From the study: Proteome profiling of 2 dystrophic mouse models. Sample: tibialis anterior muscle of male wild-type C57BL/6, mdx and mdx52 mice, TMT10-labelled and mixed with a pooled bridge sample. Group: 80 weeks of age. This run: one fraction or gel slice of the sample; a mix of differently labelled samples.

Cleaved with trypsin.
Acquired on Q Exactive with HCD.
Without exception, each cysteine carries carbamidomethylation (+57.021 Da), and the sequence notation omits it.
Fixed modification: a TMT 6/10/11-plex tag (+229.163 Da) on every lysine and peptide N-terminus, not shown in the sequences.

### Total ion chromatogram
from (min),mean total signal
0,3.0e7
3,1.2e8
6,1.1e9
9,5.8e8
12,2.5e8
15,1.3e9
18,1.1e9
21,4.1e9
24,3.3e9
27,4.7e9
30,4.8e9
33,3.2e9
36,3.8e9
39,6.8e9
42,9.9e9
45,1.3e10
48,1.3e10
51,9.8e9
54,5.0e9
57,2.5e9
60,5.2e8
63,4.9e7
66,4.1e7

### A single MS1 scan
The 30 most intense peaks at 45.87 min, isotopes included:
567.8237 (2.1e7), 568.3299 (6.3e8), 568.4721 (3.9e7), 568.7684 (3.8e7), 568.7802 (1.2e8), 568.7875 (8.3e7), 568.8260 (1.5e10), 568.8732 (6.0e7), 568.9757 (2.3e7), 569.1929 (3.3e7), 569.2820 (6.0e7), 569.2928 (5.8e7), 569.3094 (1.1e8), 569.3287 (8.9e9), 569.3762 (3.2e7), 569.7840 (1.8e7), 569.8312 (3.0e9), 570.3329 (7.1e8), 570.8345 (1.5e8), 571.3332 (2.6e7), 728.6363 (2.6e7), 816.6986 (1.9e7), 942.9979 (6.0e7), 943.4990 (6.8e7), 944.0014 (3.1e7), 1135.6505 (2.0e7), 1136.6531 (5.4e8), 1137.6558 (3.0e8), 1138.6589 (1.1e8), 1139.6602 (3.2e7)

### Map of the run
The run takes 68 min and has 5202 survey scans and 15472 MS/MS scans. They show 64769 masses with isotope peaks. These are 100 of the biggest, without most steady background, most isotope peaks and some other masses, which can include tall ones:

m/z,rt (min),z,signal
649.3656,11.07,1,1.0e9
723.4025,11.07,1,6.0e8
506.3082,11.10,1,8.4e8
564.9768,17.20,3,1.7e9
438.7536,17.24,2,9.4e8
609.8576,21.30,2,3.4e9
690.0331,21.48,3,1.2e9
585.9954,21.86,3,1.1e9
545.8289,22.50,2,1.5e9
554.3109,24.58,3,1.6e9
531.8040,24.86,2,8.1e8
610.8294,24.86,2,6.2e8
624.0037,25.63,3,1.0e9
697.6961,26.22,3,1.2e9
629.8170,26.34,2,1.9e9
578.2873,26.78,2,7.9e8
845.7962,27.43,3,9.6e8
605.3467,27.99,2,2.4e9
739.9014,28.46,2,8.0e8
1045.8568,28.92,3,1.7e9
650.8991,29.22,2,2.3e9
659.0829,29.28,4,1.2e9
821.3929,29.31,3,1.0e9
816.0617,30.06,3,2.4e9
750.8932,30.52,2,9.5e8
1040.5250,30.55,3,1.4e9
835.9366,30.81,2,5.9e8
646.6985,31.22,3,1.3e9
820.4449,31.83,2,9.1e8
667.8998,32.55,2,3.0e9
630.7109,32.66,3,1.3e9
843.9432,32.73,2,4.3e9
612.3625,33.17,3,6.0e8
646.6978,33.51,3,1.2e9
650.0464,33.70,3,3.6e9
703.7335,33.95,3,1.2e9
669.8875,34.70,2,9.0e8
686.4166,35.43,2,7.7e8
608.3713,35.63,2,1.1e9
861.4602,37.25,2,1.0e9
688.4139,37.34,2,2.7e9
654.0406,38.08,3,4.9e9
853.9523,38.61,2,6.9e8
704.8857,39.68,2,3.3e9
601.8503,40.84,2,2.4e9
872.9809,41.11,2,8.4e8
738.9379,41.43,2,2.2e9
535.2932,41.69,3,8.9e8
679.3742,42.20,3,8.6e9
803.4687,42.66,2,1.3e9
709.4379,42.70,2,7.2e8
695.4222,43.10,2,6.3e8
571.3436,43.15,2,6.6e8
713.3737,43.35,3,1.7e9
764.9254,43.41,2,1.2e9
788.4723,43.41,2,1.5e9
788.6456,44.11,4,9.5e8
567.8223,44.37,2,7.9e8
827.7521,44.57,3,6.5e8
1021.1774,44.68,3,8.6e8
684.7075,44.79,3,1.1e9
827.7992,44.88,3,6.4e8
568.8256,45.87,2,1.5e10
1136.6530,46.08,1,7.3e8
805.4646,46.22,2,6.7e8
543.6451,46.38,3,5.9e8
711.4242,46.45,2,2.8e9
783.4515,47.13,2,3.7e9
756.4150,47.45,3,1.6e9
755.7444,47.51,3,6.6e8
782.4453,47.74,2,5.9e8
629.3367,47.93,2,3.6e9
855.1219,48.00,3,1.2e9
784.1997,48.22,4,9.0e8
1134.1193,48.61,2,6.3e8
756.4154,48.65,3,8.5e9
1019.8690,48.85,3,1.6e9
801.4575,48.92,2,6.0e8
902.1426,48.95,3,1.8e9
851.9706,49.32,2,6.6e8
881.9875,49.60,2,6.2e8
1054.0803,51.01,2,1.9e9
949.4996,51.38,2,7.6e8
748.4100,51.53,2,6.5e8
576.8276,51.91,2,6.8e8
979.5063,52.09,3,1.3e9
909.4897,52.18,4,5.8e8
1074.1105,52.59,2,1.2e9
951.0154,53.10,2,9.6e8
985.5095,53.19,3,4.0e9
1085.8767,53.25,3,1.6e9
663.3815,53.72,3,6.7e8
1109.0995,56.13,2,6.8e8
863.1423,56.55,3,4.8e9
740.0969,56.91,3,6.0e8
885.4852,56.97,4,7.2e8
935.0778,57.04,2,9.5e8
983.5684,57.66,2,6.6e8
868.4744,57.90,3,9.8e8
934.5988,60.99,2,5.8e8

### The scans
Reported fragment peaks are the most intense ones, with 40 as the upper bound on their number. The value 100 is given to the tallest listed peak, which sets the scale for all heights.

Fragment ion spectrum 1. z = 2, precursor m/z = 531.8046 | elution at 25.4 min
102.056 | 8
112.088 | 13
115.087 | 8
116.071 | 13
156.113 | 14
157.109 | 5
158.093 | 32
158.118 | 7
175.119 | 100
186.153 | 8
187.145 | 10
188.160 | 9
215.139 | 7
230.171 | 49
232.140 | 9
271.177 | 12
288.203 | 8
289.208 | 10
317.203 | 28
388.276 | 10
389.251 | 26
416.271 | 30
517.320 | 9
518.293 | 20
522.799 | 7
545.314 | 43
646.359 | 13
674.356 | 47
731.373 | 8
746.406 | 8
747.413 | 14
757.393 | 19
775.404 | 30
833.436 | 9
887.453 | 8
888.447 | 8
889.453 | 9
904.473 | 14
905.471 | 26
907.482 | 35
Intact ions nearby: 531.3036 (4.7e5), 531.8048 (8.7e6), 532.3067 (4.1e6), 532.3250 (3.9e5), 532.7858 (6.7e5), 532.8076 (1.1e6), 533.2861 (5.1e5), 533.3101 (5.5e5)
Ion assignments: y1 = 175.119; y2 = 288.203; y3 = 389.251; y4 = 518.293; y6 = 746.406; b1 = 317.203; b2 = 416.271; b3 = 545.314; b4 = 674.356; b5 = 775.404; y1-H2O = 157.109; y1-NH3 = 158.093; y2-NH3 = 271.177; b5-H2O = 757.393; a1 = 289.208; a2 = 388.276; a3 = 517.320; a4 = 646.359; a5 = 747.413; parent-H2O²⁺ = 522.799; int TL-CO = 187.145; int TL = 215.139; Imm-E = 102.056; Imm-R-NH3 = 112.088; intact tag = 230.171
Best candidate: SVEETLR
Certainty: 98%
Source protein: Thioredoxin-dependent peroxide reductase, mitochondrial (Prdx3, P20108)

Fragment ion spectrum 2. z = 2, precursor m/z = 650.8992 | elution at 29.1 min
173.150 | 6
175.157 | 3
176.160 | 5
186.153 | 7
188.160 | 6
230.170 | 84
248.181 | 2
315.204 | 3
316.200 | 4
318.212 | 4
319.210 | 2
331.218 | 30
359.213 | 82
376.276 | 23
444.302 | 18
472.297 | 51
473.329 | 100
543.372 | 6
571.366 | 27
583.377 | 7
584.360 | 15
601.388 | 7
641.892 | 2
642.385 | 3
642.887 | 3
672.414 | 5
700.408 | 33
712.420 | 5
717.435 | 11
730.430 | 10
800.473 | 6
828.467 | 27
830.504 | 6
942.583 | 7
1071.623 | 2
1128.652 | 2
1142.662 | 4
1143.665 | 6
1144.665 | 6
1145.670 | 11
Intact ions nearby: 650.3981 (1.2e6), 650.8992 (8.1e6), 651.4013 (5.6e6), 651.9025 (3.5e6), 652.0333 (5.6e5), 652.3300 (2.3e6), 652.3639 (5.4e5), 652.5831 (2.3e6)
Ion assignments: y1 = 376.276; y2 = 473.329; y3 = 601.388; y4 = 730.430; y6 = 942.583; b1 = 359.213; b2 = 472.297; b3 = 571.366; b4 = 700.408; b5 = 828.467; y3-H2O = 583.377; y3-NH3 = 584.360; y4-H2O = 712.420; a1 = 331.218; a2 = 444.302; a3 = 543.372; a4 = 672.414; a5 = 800.473; parent-H2O²⁺ = 641.892; parent-NH3²⁺ = 642.385; intact tag = 230.170; parent-NH3²⁺ 13C = 642.887
Best candidate: EIVEQPK
Certainty: 99%
Source protein: Myosin-binding protein C, fast-type (Mybpc2, Q5XKE0)

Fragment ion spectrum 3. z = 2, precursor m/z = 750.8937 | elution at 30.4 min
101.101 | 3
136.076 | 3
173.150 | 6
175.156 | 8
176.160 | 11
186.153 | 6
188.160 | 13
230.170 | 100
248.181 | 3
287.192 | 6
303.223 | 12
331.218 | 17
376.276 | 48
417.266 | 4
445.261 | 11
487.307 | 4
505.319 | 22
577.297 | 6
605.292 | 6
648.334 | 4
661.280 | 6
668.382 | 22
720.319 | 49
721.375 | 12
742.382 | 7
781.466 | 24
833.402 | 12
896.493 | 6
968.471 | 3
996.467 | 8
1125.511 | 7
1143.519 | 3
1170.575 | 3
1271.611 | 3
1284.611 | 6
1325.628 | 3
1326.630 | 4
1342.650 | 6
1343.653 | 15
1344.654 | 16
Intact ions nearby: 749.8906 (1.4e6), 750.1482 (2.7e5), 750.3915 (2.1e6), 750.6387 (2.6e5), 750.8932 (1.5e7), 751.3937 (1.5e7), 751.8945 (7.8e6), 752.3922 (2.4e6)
Ion assignments: y1 = 376.276; y2 = 505.319; y3 = 668.382; y4 = 781.466; y5 = 896.493; y7 = 1170.575; b1 = 331.218; b2 = 445.261; b3 = 605.292; b4 = 720.319; b5 = 833.402; b6 = 996.467; b7 = 1125.511; y2-H2O = 487.307; a1 = 303.223; a2 = 417.266; a3 = 577.297; a6 = 968.471; parent-NH3²⁺ = 742.382; Imm-Y = 136.076; intact tag = 230.170
Best candidate: TNCDLYEK
Certainty: 99%
Source protein: Albumin (Alb, P07724)

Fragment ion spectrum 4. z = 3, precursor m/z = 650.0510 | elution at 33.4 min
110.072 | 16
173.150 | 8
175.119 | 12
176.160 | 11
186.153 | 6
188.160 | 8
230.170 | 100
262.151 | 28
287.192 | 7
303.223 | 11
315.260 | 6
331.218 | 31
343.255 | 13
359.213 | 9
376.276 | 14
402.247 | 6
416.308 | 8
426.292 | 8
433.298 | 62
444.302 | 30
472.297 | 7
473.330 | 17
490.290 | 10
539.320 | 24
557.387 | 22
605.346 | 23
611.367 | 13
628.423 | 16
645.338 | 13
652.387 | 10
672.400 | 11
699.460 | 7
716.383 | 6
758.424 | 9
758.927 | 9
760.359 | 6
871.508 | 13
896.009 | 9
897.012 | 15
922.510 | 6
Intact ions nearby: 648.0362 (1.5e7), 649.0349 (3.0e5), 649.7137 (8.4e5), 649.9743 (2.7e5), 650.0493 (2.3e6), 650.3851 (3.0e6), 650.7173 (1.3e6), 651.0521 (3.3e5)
Ion assignments: y1 = 376.276; y2 = 433.298; y4 = 605.346; y6²⁺ = 539.320; b1 = 331.218; b2 = 444.302; b3 = 557.387; b4 = 628.423; b5 = 699.460; b7 = 871.508; b9²⁺ = 672.400; b11²⁺ = 758.424; b2-H2O = 426.292; a1 = 303.223; a2 = 416.308; int GDKD = 645.338; intact tag = 230.170; b11²⁺ 13C = 758.927
Best candidate: TLLAAGDKDGDGK
Certainty: 99%
Source protein: Parvalbumin alpha (Pvalb, P32848)

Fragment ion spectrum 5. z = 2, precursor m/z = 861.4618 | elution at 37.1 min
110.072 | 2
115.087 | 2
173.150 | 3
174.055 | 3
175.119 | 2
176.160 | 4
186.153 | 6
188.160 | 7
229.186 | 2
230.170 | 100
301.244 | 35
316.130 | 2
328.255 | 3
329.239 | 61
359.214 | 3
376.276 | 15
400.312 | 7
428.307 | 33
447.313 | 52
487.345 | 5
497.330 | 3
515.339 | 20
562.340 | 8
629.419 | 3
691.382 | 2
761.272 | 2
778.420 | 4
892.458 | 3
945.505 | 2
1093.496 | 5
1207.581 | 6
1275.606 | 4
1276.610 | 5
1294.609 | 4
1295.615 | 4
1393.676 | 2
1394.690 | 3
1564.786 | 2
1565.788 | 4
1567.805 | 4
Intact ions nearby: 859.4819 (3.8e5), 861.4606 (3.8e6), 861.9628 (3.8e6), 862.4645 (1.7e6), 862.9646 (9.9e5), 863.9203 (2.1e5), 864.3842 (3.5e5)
Ion assignments: y1 = 376.276; y2 = 447.313; y3 = 562.340; y4 = 691.382; y5 = 778.420; y6 = 892.458; y8 = 1207.581; y9 = 1294.609; y10 = 1393.676; b1 = 329.239; b2 = 428.307; b3 = 515.339; b9 = 1275.606; y7-NH3 = 1093.496; y9-H2O = 1276.610; b3-H2O = 497.330; a1 = 301.244; a2 = 400.312; a3 = 487.345; int PW(+31.99) = 316.130; int PW(+31.99)NSED = 761.272; intact tag = 230.170; y9 13C = 1295.615
Best candidate: VVSPW(+31.99)NSEDAK
Certainty: 90%
Source protein: Pyruvate dehydrogenase E1 component subunit beta, mitochondrial (Pdhb, Q9D051)

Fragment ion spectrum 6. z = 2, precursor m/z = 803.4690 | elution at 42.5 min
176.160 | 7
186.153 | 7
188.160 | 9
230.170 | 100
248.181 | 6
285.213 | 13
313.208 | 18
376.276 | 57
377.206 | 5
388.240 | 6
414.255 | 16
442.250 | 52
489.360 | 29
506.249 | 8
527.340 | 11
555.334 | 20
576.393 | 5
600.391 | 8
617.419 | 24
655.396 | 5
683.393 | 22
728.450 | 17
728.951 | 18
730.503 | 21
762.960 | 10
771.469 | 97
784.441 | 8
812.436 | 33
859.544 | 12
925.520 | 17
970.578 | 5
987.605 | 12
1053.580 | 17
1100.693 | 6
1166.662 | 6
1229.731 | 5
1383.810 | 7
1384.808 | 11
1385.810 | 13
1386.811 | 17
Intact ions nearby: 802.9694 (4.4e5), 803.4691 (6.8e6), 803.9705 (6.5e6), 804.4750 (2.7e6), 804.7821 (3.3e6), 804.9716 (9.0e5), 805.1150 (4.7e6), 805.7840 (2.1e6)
Ion assignments: y1 = 376.276; y2 = 489.360; y3 = 617.419; y4 = 730.503; y5 = 859.544; y6 = 987.605; y7 = 1100.693; y8 = 1229.731; b1 = 377.206; b2 = 506.249; y3-NH3 = 600.391; y6-NH3 = 970.578; b2-CH4SO = 442.250; b3-CH4SO = 555.334; b4-CH4SO = 683.393; b5-CH4SO = 812.436; b6-CH4SO = 925.520; b7-CH4SO = 1053.580; b8-CH4SO = 1166.662; parent-CH4SO²⁺ = 771.469; intact tag = 230.170
Best candidate: M(+15.99)ELQEIQLK
Certainty: 50%
Lower-ranked matches: M(+15.99)EIQEIQLK - 50%
Leucine and isoleucine cannot be told apart here.
Source protein: Tropomyosin alpha-1 chain (Tpm1, P58771) (or a close relative)

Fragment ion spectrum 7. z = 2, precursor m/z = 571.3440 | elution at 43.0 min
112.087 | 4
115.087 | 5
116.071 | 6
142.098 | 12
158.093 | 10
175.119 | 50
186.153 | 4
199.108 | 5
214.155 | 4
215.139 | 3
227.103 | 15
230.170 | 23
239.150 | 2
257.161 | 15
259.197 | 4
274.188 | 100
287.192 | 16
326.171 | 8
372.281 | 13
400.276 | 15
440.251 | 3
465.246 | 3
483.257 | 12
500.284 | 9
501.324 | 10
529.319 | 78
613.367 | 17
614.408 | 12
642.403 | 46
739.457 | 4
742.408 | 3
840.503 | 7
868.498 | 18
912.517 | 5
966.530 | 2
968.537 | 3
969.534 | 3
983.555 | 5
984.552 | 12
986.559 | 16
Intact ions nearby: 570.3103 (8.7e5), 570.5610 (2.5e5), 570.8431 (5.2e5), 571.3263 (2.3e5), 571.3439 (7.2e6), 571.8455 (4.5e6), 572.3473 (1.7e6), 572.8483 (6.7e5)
Ion assignments: y1 = 175.119; y2 = 274.188; y4 = 500.284; y5 = 613.367; y6 = 742.408; b1 = 287.192; b2 = 400.276; b3 = 529.319; b4 = 642.403; b5 = 739.457; b6 = 868.498; y1-NH3 = 158.093; y2-NH3 = 257.161; y4-NH3 = 483.257; a1 = 259.197; a2 = 372.281; a3 = 501.324; a4 = 614.408; a6 = 840.503; int PE-CO = 199.108; int PE = 227.103; int PEV = 326.171; Imm-R-NH3 = 112.087; intact tag = 230.170
Best candidate: GIEIPEVR
Certainty: 99%
Source protein: Dihydrolipoyl dehydrogenase, mitochondrial (Dld, O08749)

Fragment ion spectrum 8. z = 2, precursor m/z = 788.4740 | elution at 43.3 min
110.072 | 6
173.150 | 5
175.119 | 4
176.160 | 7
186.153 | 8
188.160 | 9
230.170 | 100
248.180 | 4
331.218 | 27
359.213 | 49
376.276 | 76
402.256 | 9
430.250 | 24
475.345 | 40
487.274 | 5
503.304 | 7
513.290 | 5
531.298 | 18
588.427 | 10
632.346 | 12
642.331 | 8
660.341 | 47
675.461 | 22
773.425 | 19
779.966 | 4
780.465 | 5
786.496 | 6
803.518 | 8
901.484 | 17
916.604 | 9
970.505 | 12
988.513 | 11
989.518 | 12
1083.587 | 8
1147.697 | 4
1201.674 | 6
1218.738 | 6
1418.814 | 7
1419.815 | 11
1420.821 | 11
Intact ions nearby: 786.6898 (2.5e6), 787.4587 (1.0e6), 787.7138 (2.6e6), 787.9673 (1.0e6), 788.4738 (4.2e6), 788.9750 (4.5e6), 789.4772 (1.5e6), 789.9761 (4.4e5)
Ion assignments: y1 = 376.276; y2 = 475.345; y3 = 588.427; y4 = 675.461; y5 = 803.518; y6 = 916.604; b1 = 359.213; b2 = 430.250; b3 = 531.298; b4 = 660.341; b5 = 773.425; b6 = 901.484; b7 = 988.513; y5-NH3 = 786.496; b3-H2O = 513.290; b4-H2O = 642.331; b7-H2O = 970.505; b8-H2O = 1083.587; a1 = 331.218; a3 = 503.304; a4 = 632.346; parent-NH3²⁺ = 779.966; intact tag = 230.170; parent-NH3²⁺ 13C = 780.465; b7 13C = 989.518
Best candidate: EATELQSIVK
Certainty: 99%
Source protein: Nebulin (Neb, A0A571BF58)

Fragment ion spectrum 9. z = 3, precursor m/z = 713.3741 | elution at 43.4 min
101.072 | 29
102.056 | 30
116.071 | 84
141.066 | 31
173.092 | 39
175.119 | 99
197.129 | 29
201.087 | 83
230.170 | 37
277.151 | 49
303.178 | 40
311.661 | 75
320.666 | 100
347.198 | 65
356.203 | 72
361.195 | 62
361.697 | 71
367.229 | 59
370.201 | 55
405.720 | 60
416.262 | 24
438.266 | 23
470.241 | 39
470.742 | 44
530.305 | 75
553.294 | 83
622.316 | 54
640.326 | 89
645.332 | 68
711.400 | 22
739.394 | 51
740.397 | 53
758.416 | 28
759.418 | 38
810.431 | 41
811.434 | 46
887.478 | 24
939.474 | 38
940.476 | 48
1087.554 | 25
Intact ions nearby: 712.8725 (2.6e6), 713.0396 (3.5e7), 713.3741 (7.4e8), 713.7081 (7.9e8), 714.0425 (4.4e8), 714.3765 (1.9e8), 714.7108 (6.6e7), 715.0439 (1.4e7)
Ion assignments: y1 = 175.119; y2 = 303.178; y3 = 416.262; y4 = 530.305; y5 = 645.332; y6 = 758.416; b1 = 367.229; b2 = 438.266; b3 = 553.294; b3²⁺ = 277.151; Imm-Q = 101.072; Imm-E = 102.056; intact tag = 230.170
Best candidate: HADTVAELGEQIDNLQR
Certainty: 99%
Source protein: a variant or close relative of Myosin-4 (Myh4, Q5SX39)

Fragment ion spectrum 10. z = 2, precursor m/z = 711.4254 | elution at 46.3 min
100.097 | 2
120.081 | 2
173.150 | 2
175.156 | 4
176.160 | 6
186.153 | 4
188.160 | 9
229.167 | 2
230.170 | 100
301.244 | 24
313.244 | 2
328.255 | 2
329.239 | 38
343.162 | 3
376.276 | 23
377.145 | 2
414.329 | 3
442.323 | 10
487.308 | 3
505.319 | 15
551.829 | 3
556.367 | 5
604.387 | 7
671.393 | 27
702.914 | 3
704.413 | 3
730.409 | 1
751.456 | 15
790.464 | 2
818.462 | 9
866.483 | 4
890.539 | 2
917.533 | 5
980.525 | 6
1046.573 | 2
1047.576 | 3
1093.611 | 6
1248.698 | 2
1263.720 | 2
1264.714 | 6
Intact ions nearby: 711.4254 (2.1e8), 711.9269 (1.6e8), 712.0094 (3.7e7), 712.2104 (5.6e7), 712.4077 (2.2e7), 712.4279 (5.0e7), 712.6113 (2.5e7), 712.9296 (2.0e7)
Ion assignments: y1 = 376.276; y2 = 505.319; y3 = 604.387; y4 = 751.456; y5 = 866.483; y6 = 980.525; y7 = 1093.611; b1 = 329.239; b2 = 442.323; b3 = 556.367; b4 = 671.393; b5 = 818.462; b6 = 917.533; b7 = 1046.573; y2-H2O = 487.308; a1 = 301.244; a2 = 414.329; a5 = 790.464; parent-NH3²⁺ = 702.914; int IND = 343.162; int NDF = 377.145; Imm-F = 120.081; intact tag = 230.170; b7 13C = 1047.576
Best candidate: VINDFVEK
Certainty: 99%
Source protein: Alpha-1-antitrypsin 1-1 (Serpina1a, P07758) (or a close relative)

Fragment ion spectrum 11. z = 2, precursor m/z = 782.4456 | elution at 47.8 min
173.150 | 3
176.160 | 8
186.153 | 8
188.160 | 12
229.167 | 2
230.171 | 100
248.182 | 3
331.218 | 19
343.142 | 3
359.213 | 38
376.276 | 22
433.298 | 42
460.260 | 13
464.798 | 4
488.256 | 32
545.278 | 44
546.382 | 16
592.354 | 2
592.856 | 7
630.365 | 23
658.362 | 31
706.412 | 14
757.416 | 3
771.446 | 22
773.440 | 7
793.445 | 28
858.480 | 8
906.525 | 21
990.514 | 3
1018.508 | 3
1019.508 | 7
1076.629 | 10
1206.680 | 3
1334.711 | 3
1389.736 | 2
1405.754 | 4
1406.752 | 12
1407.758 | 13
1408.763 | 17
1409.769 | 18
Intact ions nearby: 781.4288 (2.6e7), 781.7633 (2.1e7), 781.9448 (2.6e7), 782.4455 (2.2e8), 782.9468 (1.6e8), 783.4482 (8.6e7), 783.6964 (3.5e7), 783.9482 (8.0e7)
Ion assignments: y1 = 376.276; y2 = 433.298; y3 = 546.382; y4 = 706.412; y5 = 793.445; y6 = 906.525; y8 = 1076.629; b1 = 359.213; b2 = 488.256; b3 = 545.278; b4 = 658.362; b5 = 771.446; b6 = 858.480; b7 = 1018.508; a1 = 331.218; a2 = 460.260; a4 = 630.365; a7 = 990.514; parent-H2O²⁺ = 773.440; intact tag = 230.171
Best candidate: EEGILSCIGK
Certainty: 99%
Source protein: Titin (Ttn, A2ASS6)

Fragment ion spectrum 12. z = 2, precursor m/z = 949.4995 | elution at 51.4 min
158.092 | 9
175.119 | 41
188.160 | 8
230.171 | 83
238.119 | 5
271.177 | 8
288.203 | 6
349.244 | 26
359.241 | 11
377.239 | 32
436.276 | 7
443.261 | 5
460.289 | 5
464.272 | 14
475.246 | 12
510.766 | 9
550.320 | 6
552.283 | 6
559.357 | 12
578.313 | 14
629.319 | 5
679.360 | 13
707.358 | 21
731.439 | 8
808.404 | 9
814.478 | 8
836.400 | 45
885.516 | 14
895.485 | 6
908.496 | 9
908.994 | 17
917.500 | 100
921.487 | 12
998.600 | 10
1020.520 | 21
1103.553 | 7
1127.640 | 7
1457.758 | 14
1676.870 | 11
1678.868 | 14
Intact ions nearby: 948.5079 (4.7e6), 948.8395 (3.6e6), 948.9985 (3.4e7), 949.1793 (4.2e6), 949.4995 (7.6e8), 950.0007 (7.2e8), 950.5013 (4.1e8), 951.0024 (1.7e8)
Ion assignments: y1 = 175.119; y2 = 288.203; y3 = 359.241; y4 = 460.289; y5 = 559.357; y7 = 731.439; b1 = 377.239; b2 = 464.272; b3 = 578.313; b4 = 707.358; b5 = 836.400; b7 = 1020.520; y1-NH3 = 158.092; y2-NH3 = 271.177; y4-NH3 = 443.261; y8-CH4SO = 814.478; y9-CH4SO = 885.516; y10-CH4SO = 998.600; y11-CH4SO = 1127.640; y14-CH4SO = 1457.758; b8-CH4SO = 1103.553; a1 = 349.244; a2 = 436.276; a3 = 550.320; a4 = 679.360; a5 = 808.404; parent-CH4SO²⁺ = 917.500; intact tag = 230.171
Best candidate: FSNEEIAM(+15.99)ATVTALR
Certainty: 99%
Source protein: Fructose-bisphosphate aldolase A (Aldoa, P05064)

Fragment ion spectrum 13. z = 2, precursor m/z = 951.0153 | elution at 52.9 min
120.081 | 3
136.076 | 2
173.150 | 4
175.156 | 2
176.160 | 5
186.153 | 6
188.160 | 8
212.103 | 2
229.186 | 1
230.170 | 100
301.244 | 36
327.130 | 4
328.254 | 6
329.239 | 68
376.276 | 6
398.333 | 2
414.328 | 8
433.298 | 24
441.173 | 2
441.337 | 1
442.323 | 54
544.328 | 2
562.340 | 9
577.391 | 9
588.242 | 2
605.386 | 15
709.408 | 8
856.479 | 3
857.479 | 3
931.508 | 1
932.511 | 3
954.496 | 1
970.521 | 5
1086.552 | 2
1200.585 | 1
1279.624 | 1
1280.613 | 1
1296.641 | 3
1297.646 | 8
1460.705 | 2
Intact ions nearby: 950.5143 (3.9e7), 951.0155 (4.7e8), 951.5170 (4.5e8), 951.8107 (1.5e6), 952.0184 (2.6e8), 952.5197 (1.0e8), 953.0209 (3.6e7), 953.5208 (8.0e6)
Ion assignments: y1 = 376.276; y2 = 433.298; y3 = 562.340; y4 = 709.408; y5 = 856.479; y6 = 970.521; y9 = 1296.641; b1 = 329.239; b2 = 442.323; b3 = 605.386; b6 = 931.508; y3-H2O = 544.328; y9-NH3 = 1279.624; a1 = 301.244; a2 = 414.328; a3 = 577.391; int PN = 212.103; int PND = 327.130; int PNDN = 441.173; int PNDNF = 588.242; Imm-F = 120.081; Imm-Y = 136.076; intact tag = 230.170; y5 13C = 857.479
Best candidate: VLYPNDNFFEGK
Certainty: 99%
Source protein: Glycogen phosphorylase, muscle form (Pygm, Q9WUB3) (or a close relative)

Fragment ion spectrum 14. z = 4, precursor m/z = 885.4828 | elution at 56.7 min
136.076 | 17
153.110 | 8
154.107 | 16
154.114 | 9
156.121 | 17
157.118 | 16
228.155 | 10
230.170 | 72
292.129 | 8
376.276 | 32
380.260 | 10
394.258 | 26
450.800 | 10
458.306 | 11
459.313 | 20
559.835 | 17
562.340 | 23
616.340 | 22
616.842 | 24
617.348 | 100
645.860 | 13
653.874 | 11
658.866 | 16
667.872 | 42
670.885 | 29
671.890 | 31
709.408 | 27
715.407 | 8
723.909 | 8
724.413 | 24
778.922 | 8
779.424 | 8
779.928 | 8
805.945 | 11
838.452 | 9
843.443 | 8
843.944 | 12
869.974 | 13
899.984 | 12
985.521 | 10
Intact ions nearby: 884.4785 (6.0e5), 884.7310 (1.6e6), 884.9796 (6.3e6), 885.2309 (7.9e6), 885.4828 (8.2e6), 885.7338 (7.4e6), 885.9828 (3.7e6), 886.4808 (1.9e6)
Ion assignments: y1 = 376.276; y3 = 562.340; y4 = 709.408; y5 = 838.452; y6 = 985.521; y7²⁺ = 671.890; y9²⁺ = 779.928; b3²⁺ = 394.258; b4²⁺ = 450.800; b5²⁺ = 559.835; b6²⁺ = 617.348; b7²⁺ = 667.872; b8²⁺ = 724.413; b9²⁺ = 805.945; b10²⁺ = 869.974; b7-H2O²⁺ = 658.866; b8-H2O²⁺ = 715.407; int YQ = 292.129; Imm-Y = 136.076; intact tag = 230.170
Best candidate: AKELW(+31.99)DTLYQLETDKFEFGEK
Certainty: 90%
Source protein: Troponin T, fast skeletal muscle (Tnnt3, Q9QZ47)

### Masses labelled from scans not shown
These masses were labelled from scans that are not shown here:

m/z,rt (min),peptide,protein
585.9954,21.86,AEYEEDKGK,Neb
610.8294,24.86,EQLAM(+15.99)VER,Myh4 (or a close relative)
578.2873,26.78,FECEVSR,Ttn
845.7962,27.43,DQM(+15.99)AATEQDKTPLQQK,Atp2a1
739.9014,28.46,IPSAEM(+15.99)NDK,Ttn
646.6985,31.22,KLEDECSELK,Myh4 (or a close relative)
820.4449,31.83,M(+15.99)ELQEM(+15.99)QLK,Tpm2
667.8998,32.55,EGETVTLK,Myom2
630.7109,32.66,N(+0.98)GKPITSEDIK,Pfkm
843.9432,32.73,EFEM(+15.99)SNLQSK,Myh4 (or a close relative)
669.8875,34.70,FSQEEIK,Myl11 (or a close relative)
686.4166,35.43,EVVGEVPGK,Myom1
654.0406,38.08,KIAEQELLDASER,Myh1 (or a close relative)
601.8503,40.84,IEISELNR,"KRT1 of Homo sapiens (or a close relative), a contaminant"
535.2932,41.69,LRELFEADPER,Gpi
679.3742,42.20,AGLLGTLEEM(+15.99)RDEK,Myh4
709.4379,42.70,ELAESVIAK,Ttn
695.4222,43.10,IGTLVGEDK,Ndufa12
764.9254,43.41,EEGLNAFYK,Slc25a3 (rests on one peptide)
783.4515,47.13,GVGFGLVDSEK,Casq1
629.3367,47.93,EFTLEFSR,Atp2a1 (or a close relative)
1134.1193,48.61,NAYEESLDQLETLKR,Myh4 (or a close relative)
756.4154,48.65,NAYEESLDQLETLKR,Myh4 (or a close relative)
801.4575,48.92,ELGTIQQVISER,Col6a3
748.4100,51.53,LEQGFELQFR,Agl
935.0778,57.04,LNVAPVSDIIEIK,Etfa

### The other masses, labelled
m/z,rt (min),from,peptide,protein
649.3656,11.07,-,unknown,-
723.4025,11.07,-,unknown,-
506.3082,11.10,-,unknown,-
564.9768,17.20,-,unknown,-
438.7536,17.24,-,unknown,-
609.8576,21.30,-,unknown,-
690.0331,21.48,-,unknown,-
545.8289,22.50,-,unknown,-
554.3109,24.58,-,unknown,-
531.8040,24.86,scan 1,SVEETLR,Prdx3
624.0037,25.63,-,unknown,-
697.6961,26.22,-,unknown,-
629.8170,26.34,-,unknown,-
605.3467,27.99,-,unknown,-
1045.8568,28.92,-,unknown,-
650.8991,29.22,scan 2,EIVEQPK,Mybpc2
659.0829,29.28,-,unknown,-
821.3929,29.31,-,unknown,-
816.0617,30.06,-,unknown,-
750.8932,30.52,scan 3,TNCDLYEK,Alb
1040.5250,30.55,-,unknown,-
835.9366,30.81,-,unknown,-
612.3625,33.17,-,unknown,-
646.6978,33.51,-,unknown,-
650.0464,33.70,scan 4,TLLAAGDKDGDGK,Pvalb
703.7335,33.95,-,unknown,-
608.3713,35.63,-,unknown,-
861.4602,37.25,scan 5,VVSPW(+31.99)NSEDAK,Pdhb
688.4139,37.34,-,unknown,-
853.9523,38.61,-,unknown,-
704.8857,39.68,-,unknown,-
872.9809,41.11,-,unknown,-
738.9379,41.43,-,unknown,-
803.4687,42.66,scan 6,M(+15.99)ELQEIQLK (I or L uncertain),Tpm1 (or a close relative)
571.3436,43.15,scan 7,GIEIPEVR,Dld
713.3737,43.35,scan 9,HADTVAELGEQIDNLQR,a variant or close relative of Myh4
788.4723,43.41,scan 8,EATELQSIVK,Neb
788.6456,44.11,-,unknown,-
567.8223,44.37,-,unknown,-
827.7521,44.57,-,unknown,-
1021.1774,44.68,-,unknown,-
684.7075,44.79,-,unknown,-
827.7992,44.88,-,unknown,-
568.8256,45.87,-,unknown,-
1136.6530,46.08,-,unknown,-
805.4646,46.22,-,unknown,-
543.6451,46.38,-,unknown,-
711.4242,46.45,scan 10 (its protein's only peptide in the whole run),VINDFVEK,Serpina1a (or a close relative) (rests on one peptide)
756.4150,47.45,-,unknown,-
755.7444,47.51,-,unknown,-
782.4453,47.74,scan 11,EEGILSCIGK,Ttn
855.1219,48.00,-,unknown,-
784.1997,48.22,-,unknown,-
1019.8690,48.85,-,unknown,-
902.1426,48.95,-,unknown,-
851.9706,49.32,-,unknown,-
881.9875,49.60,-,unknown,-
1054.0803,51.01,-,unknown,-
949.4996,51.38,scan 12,FSNEEIAM(+15.99)ATVTALR,Aldoa
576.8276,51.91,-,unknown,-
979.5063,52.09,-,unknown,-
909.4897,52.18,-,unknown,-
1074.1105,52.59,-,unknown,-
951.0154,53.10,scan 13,VLYPNDNFFEGK,Pygm (or a close relative)
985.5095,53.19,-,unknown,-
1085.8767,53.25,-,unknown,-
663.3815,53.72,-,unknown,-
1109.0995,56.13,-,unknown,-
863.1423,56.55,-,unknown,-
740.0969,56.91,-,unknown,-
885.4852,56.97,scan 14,AKELW(+31.99)DTLYQLETDKFEFGEK,Tnnt3
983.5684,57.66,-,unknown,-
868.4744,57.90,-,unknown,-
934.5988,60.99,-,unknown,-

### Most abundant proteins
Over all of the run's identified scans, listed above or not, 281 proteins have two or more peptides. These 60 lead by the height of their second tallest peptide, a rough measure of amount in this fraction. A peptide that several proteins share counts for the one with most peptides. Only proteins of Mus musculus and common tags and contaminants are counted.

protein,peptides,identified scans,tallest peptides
"Myosin-4 (Myh4, Q5SX39)",109,216,8.6e9 8.5e9 7.1e9
"Nebulin (Neb, A0A571BF58)",72,88,1.5e9 1.1e9 5.7e8
"Sarcoplasmic/endoplasmic reticulum calcium ATPase 1 (Atp2a1, Q8R429)",19,31,3.6e9 9.6e8 3.5e8
"Titin (Ttn, A2ASS6)",260,302,8.0e8 7.9e8 7.2e8
"Tropomyosin alpha-1 chain (Tpm1, P58771)",25,51,1.3e9 5.7e8 5.1e8
"Albumin (Alb, P07724)",12,17,9.5e8 4.9e8 1.5e8
"Glycogen phosphorylase, muscle form (Pygm, Q9WUB3)",15,25,9.6e8 4.8e8 1.2e8
"Actin, alpha skeletal muscle (Acta1, P68134) (or a close relative)",11,23,4.8e9 4.1e8 1.7e8
"Fructose-bisphosphate aldolase A (Aldoa, P05064)",12,15,7.6e8 4.0e8 1.2e8
"Plectin (Plec, Q9QXS1)",22,23,3.3e8 3.2e8 2.7e8
"Tropomyosin beta chain (Tpm2, P58774)",12,24,9.1e8 3.1e8 2.8e8
"Creatine kinase M-type (Ckm, P07310)",11,31,1.1e9 2.4e8 4.9e7
"Myosin-1 (Myh1, Q5SX40)",28,46,4.9e9 2.3e8 1.2e8
"Myosin regulatory light chain 11 (Myl11, P97457)",9,16,9.0e8 2.2e8 1.0e8
"NADH dehydrogenase [ubiquinone] 1 alpha subcomplex subunit 10, mitochondrial (Ndufa10, Q99LC3)",3,5,3.1e8 2.2e8 6.7e6
"Myosin light chain 1/3, skeletal muscle isoform (Myl1, P05977)",11,19,3.7e8 2.1e8 1.7e8
"Troponin T, fast skeletal muscle (Tnnt3, Q9QZ47)",11,16,7.2e8 2.0e8 6.4e7
"Obscurin (Obscn, A2AAJ9)",17,18,2.1e8 1.8e8 1.8e8
"Beta-enolase (Eno3, P21550)",7,10,1.9e8 1.7e8 8.6e7
"Alpha-actinin-3 (Actn3, O88990)",21,22,2.7e8 1.6e8 7.0e7
"Myomesin-1 (Myom1, Q62234)",18,28,7.7e8 1.4e8 6.9e7
"Glucose-6-phosphate isomerase (Gpi, P06745)",7,10,8.9e8 1.4e8 2.1e7
"Myomesin 2 (Myom2, Q14BI5)",13,19,3.0e9 1.3e8 8.8e7
"Annexin A6 (Anxa6, P14824)",11,11,1.8e8 1.3e8 2.1e7
"Parvalbumin alpha (Pvalb, P32848)",5,10,3.6e9 1.3e8 7.1e7
"Carnitine O-palmitoyltransferase 1, muscle isoform (Cpt1b, Q924X2)",5,6,3.2e8 1.3e8 1.5e7
"Heat shock protein HSP 90-beta (Hsp90ab1, P11499)",4,5,1.2e8 1.1e8 6.5e6
"Myosin-binding protein C, fast-type (Mybpc2, Q5XKE0)",13,20,2.3e9 9.2e7 3.3e7
"RNA-binding protein FXR1 (Fxr1, Q61584)",2,2,1.2e8 8.4e7
"Laminin subunit alpha-2 (Lama2, Q60675)",7,9,9.1e7 7.6e7 4.5e7
"Desmin (Des, P31001)",12,15,9.9e7 7.4e7 7.3e7
"Protein NipSnap homolog 2 (Nipsnap2, O55126)",2,8,4.0e8 6.7e7
"Glyceraldehyde-3-phosphate dehydrogenase (Gapdh, P16858)",3,8,4.1e8 6.4e7 4.3e6
"Trifunctional enzyme subunit beta, mitochondrial (Hadhb, Q99JY0)",3,3,8.0e7 6.4e7 0
"Keratin, type II cytoskeletal 6A (Krt6a, P50446) (or a close relative), a common contaminant",2,2,9.5e7 5.9e7
"Heat shock cognate 71 kDa protein (Hspa8, P63017)",9,9,2.3e8 5.8e7 2.3e7
"Protein phosphatase 1 regulatory subunit 3A (Ppp1r3a, Q99MR9)",4,5,7.8e7 5.5e7 2.5e6
"Adenylate kinase isoenzyme 1 (Ak1, Q9R0Y5)",9,11,3.6e8 5.4e7 2.0e7
"Troponin C, skeletal muscle (Tnnc2, P20801)",5,7,2.6e8 5.4e7 4.8e7
"ATP synthase F(1) complex catalytic subunit beta, mitochondrial (Atp5f1b, P56480)",4,6,7.2e7 5.4e7 1.9e7
"Cytochrome b-c1 complex subunit 1, mitochondrial (Uqcrc1, Q9CZ13)",4,6,6.3e7 5.4e7 9.2e6
"Malate dehydrogenase, mitochondrial (Mdh2, P08249)",4,6,2.4e9 4.8e7 1.9e7
"Basement membrane-specific heparan sulfate proteoglycan core protein (Hspg2, Q05793)",2,2,1.2e8 4.5e7
"Endoplasmic reticulum chaperone BiP (Hspa5, P20029)",5,5,1.1e8 4.3e7 1.3e7
"Cytochrome b-c1 complex subunit 2, mitochondrial (Uqcrc2, Q9DB77)",3,3,4.4e7 4.3e7 0
"Electrogenic aspartate/glutamate antiporter SLC25A12, mitochondrial (Slc25a12, Q8BH59)",5,5,3.6e7 3.4e7 1.0e7
"Keratin, type II cytoskeletal 1 (KRT1, P04264, Homo sapiens), a common contaminant",8,10,2.4e9 3.2e7 1.3e7
"Annexin A11 (Anxa11, P97384)",4,5,2.0e8 3.2e7 1.2e7
"Heat shock protein 75 kDa, mitochondrial (Trap1, Q9CQN1)",2,3,4.3e7 3.2e7
"Programmed cell death 6-interacting protein (Pdcd6ip, Q9WU78)",2,2,6.9e7 3.2e7
"Keratin, type II cytoskeletal 5 (Krt5, Q922U2), a common contaminant",2,2,1.0e8 3.1e7
"ATP-dependent 6-phosphofructokinase, muscle type (Pfkm, P47857)",4,5,1.3e9 3.0e7 6.9e6
"Collagen alpha-1(I) chain (Col1a1, P11087)",4,11,3.1e7 2.9e7 2.4e7
"Pyruvate kinase PKM (Pkm, P52480)",12,14,1.9e8 2.8e7 2.8e7
"ATP synthase F(1) complex subunit alpha, mitochondrial (Atp5f1a, Q03265)",8,8,2.8e7 2.7e7 2.2e7
"Nexilin (Nexn, Q7TPW1)",4,6,2.9e7 2.7e7 1.4e7
"Complement C3 (C3, P01027)",2,2,4.4e7 2.7e7
"Calsequestrin-1 (Casq1, O09165)",6,8,3.7e9 2.5e7 2.3e7
"Myosin-binding protein C, slow-type (Mybpc1, Q6P6L5)",9,11,5.7e7 2.4e7 1.8e7
"Alpha-actinin-2 (Actn2, Q9JI91)",8,9,2.7e7 2.4e7 8.3e6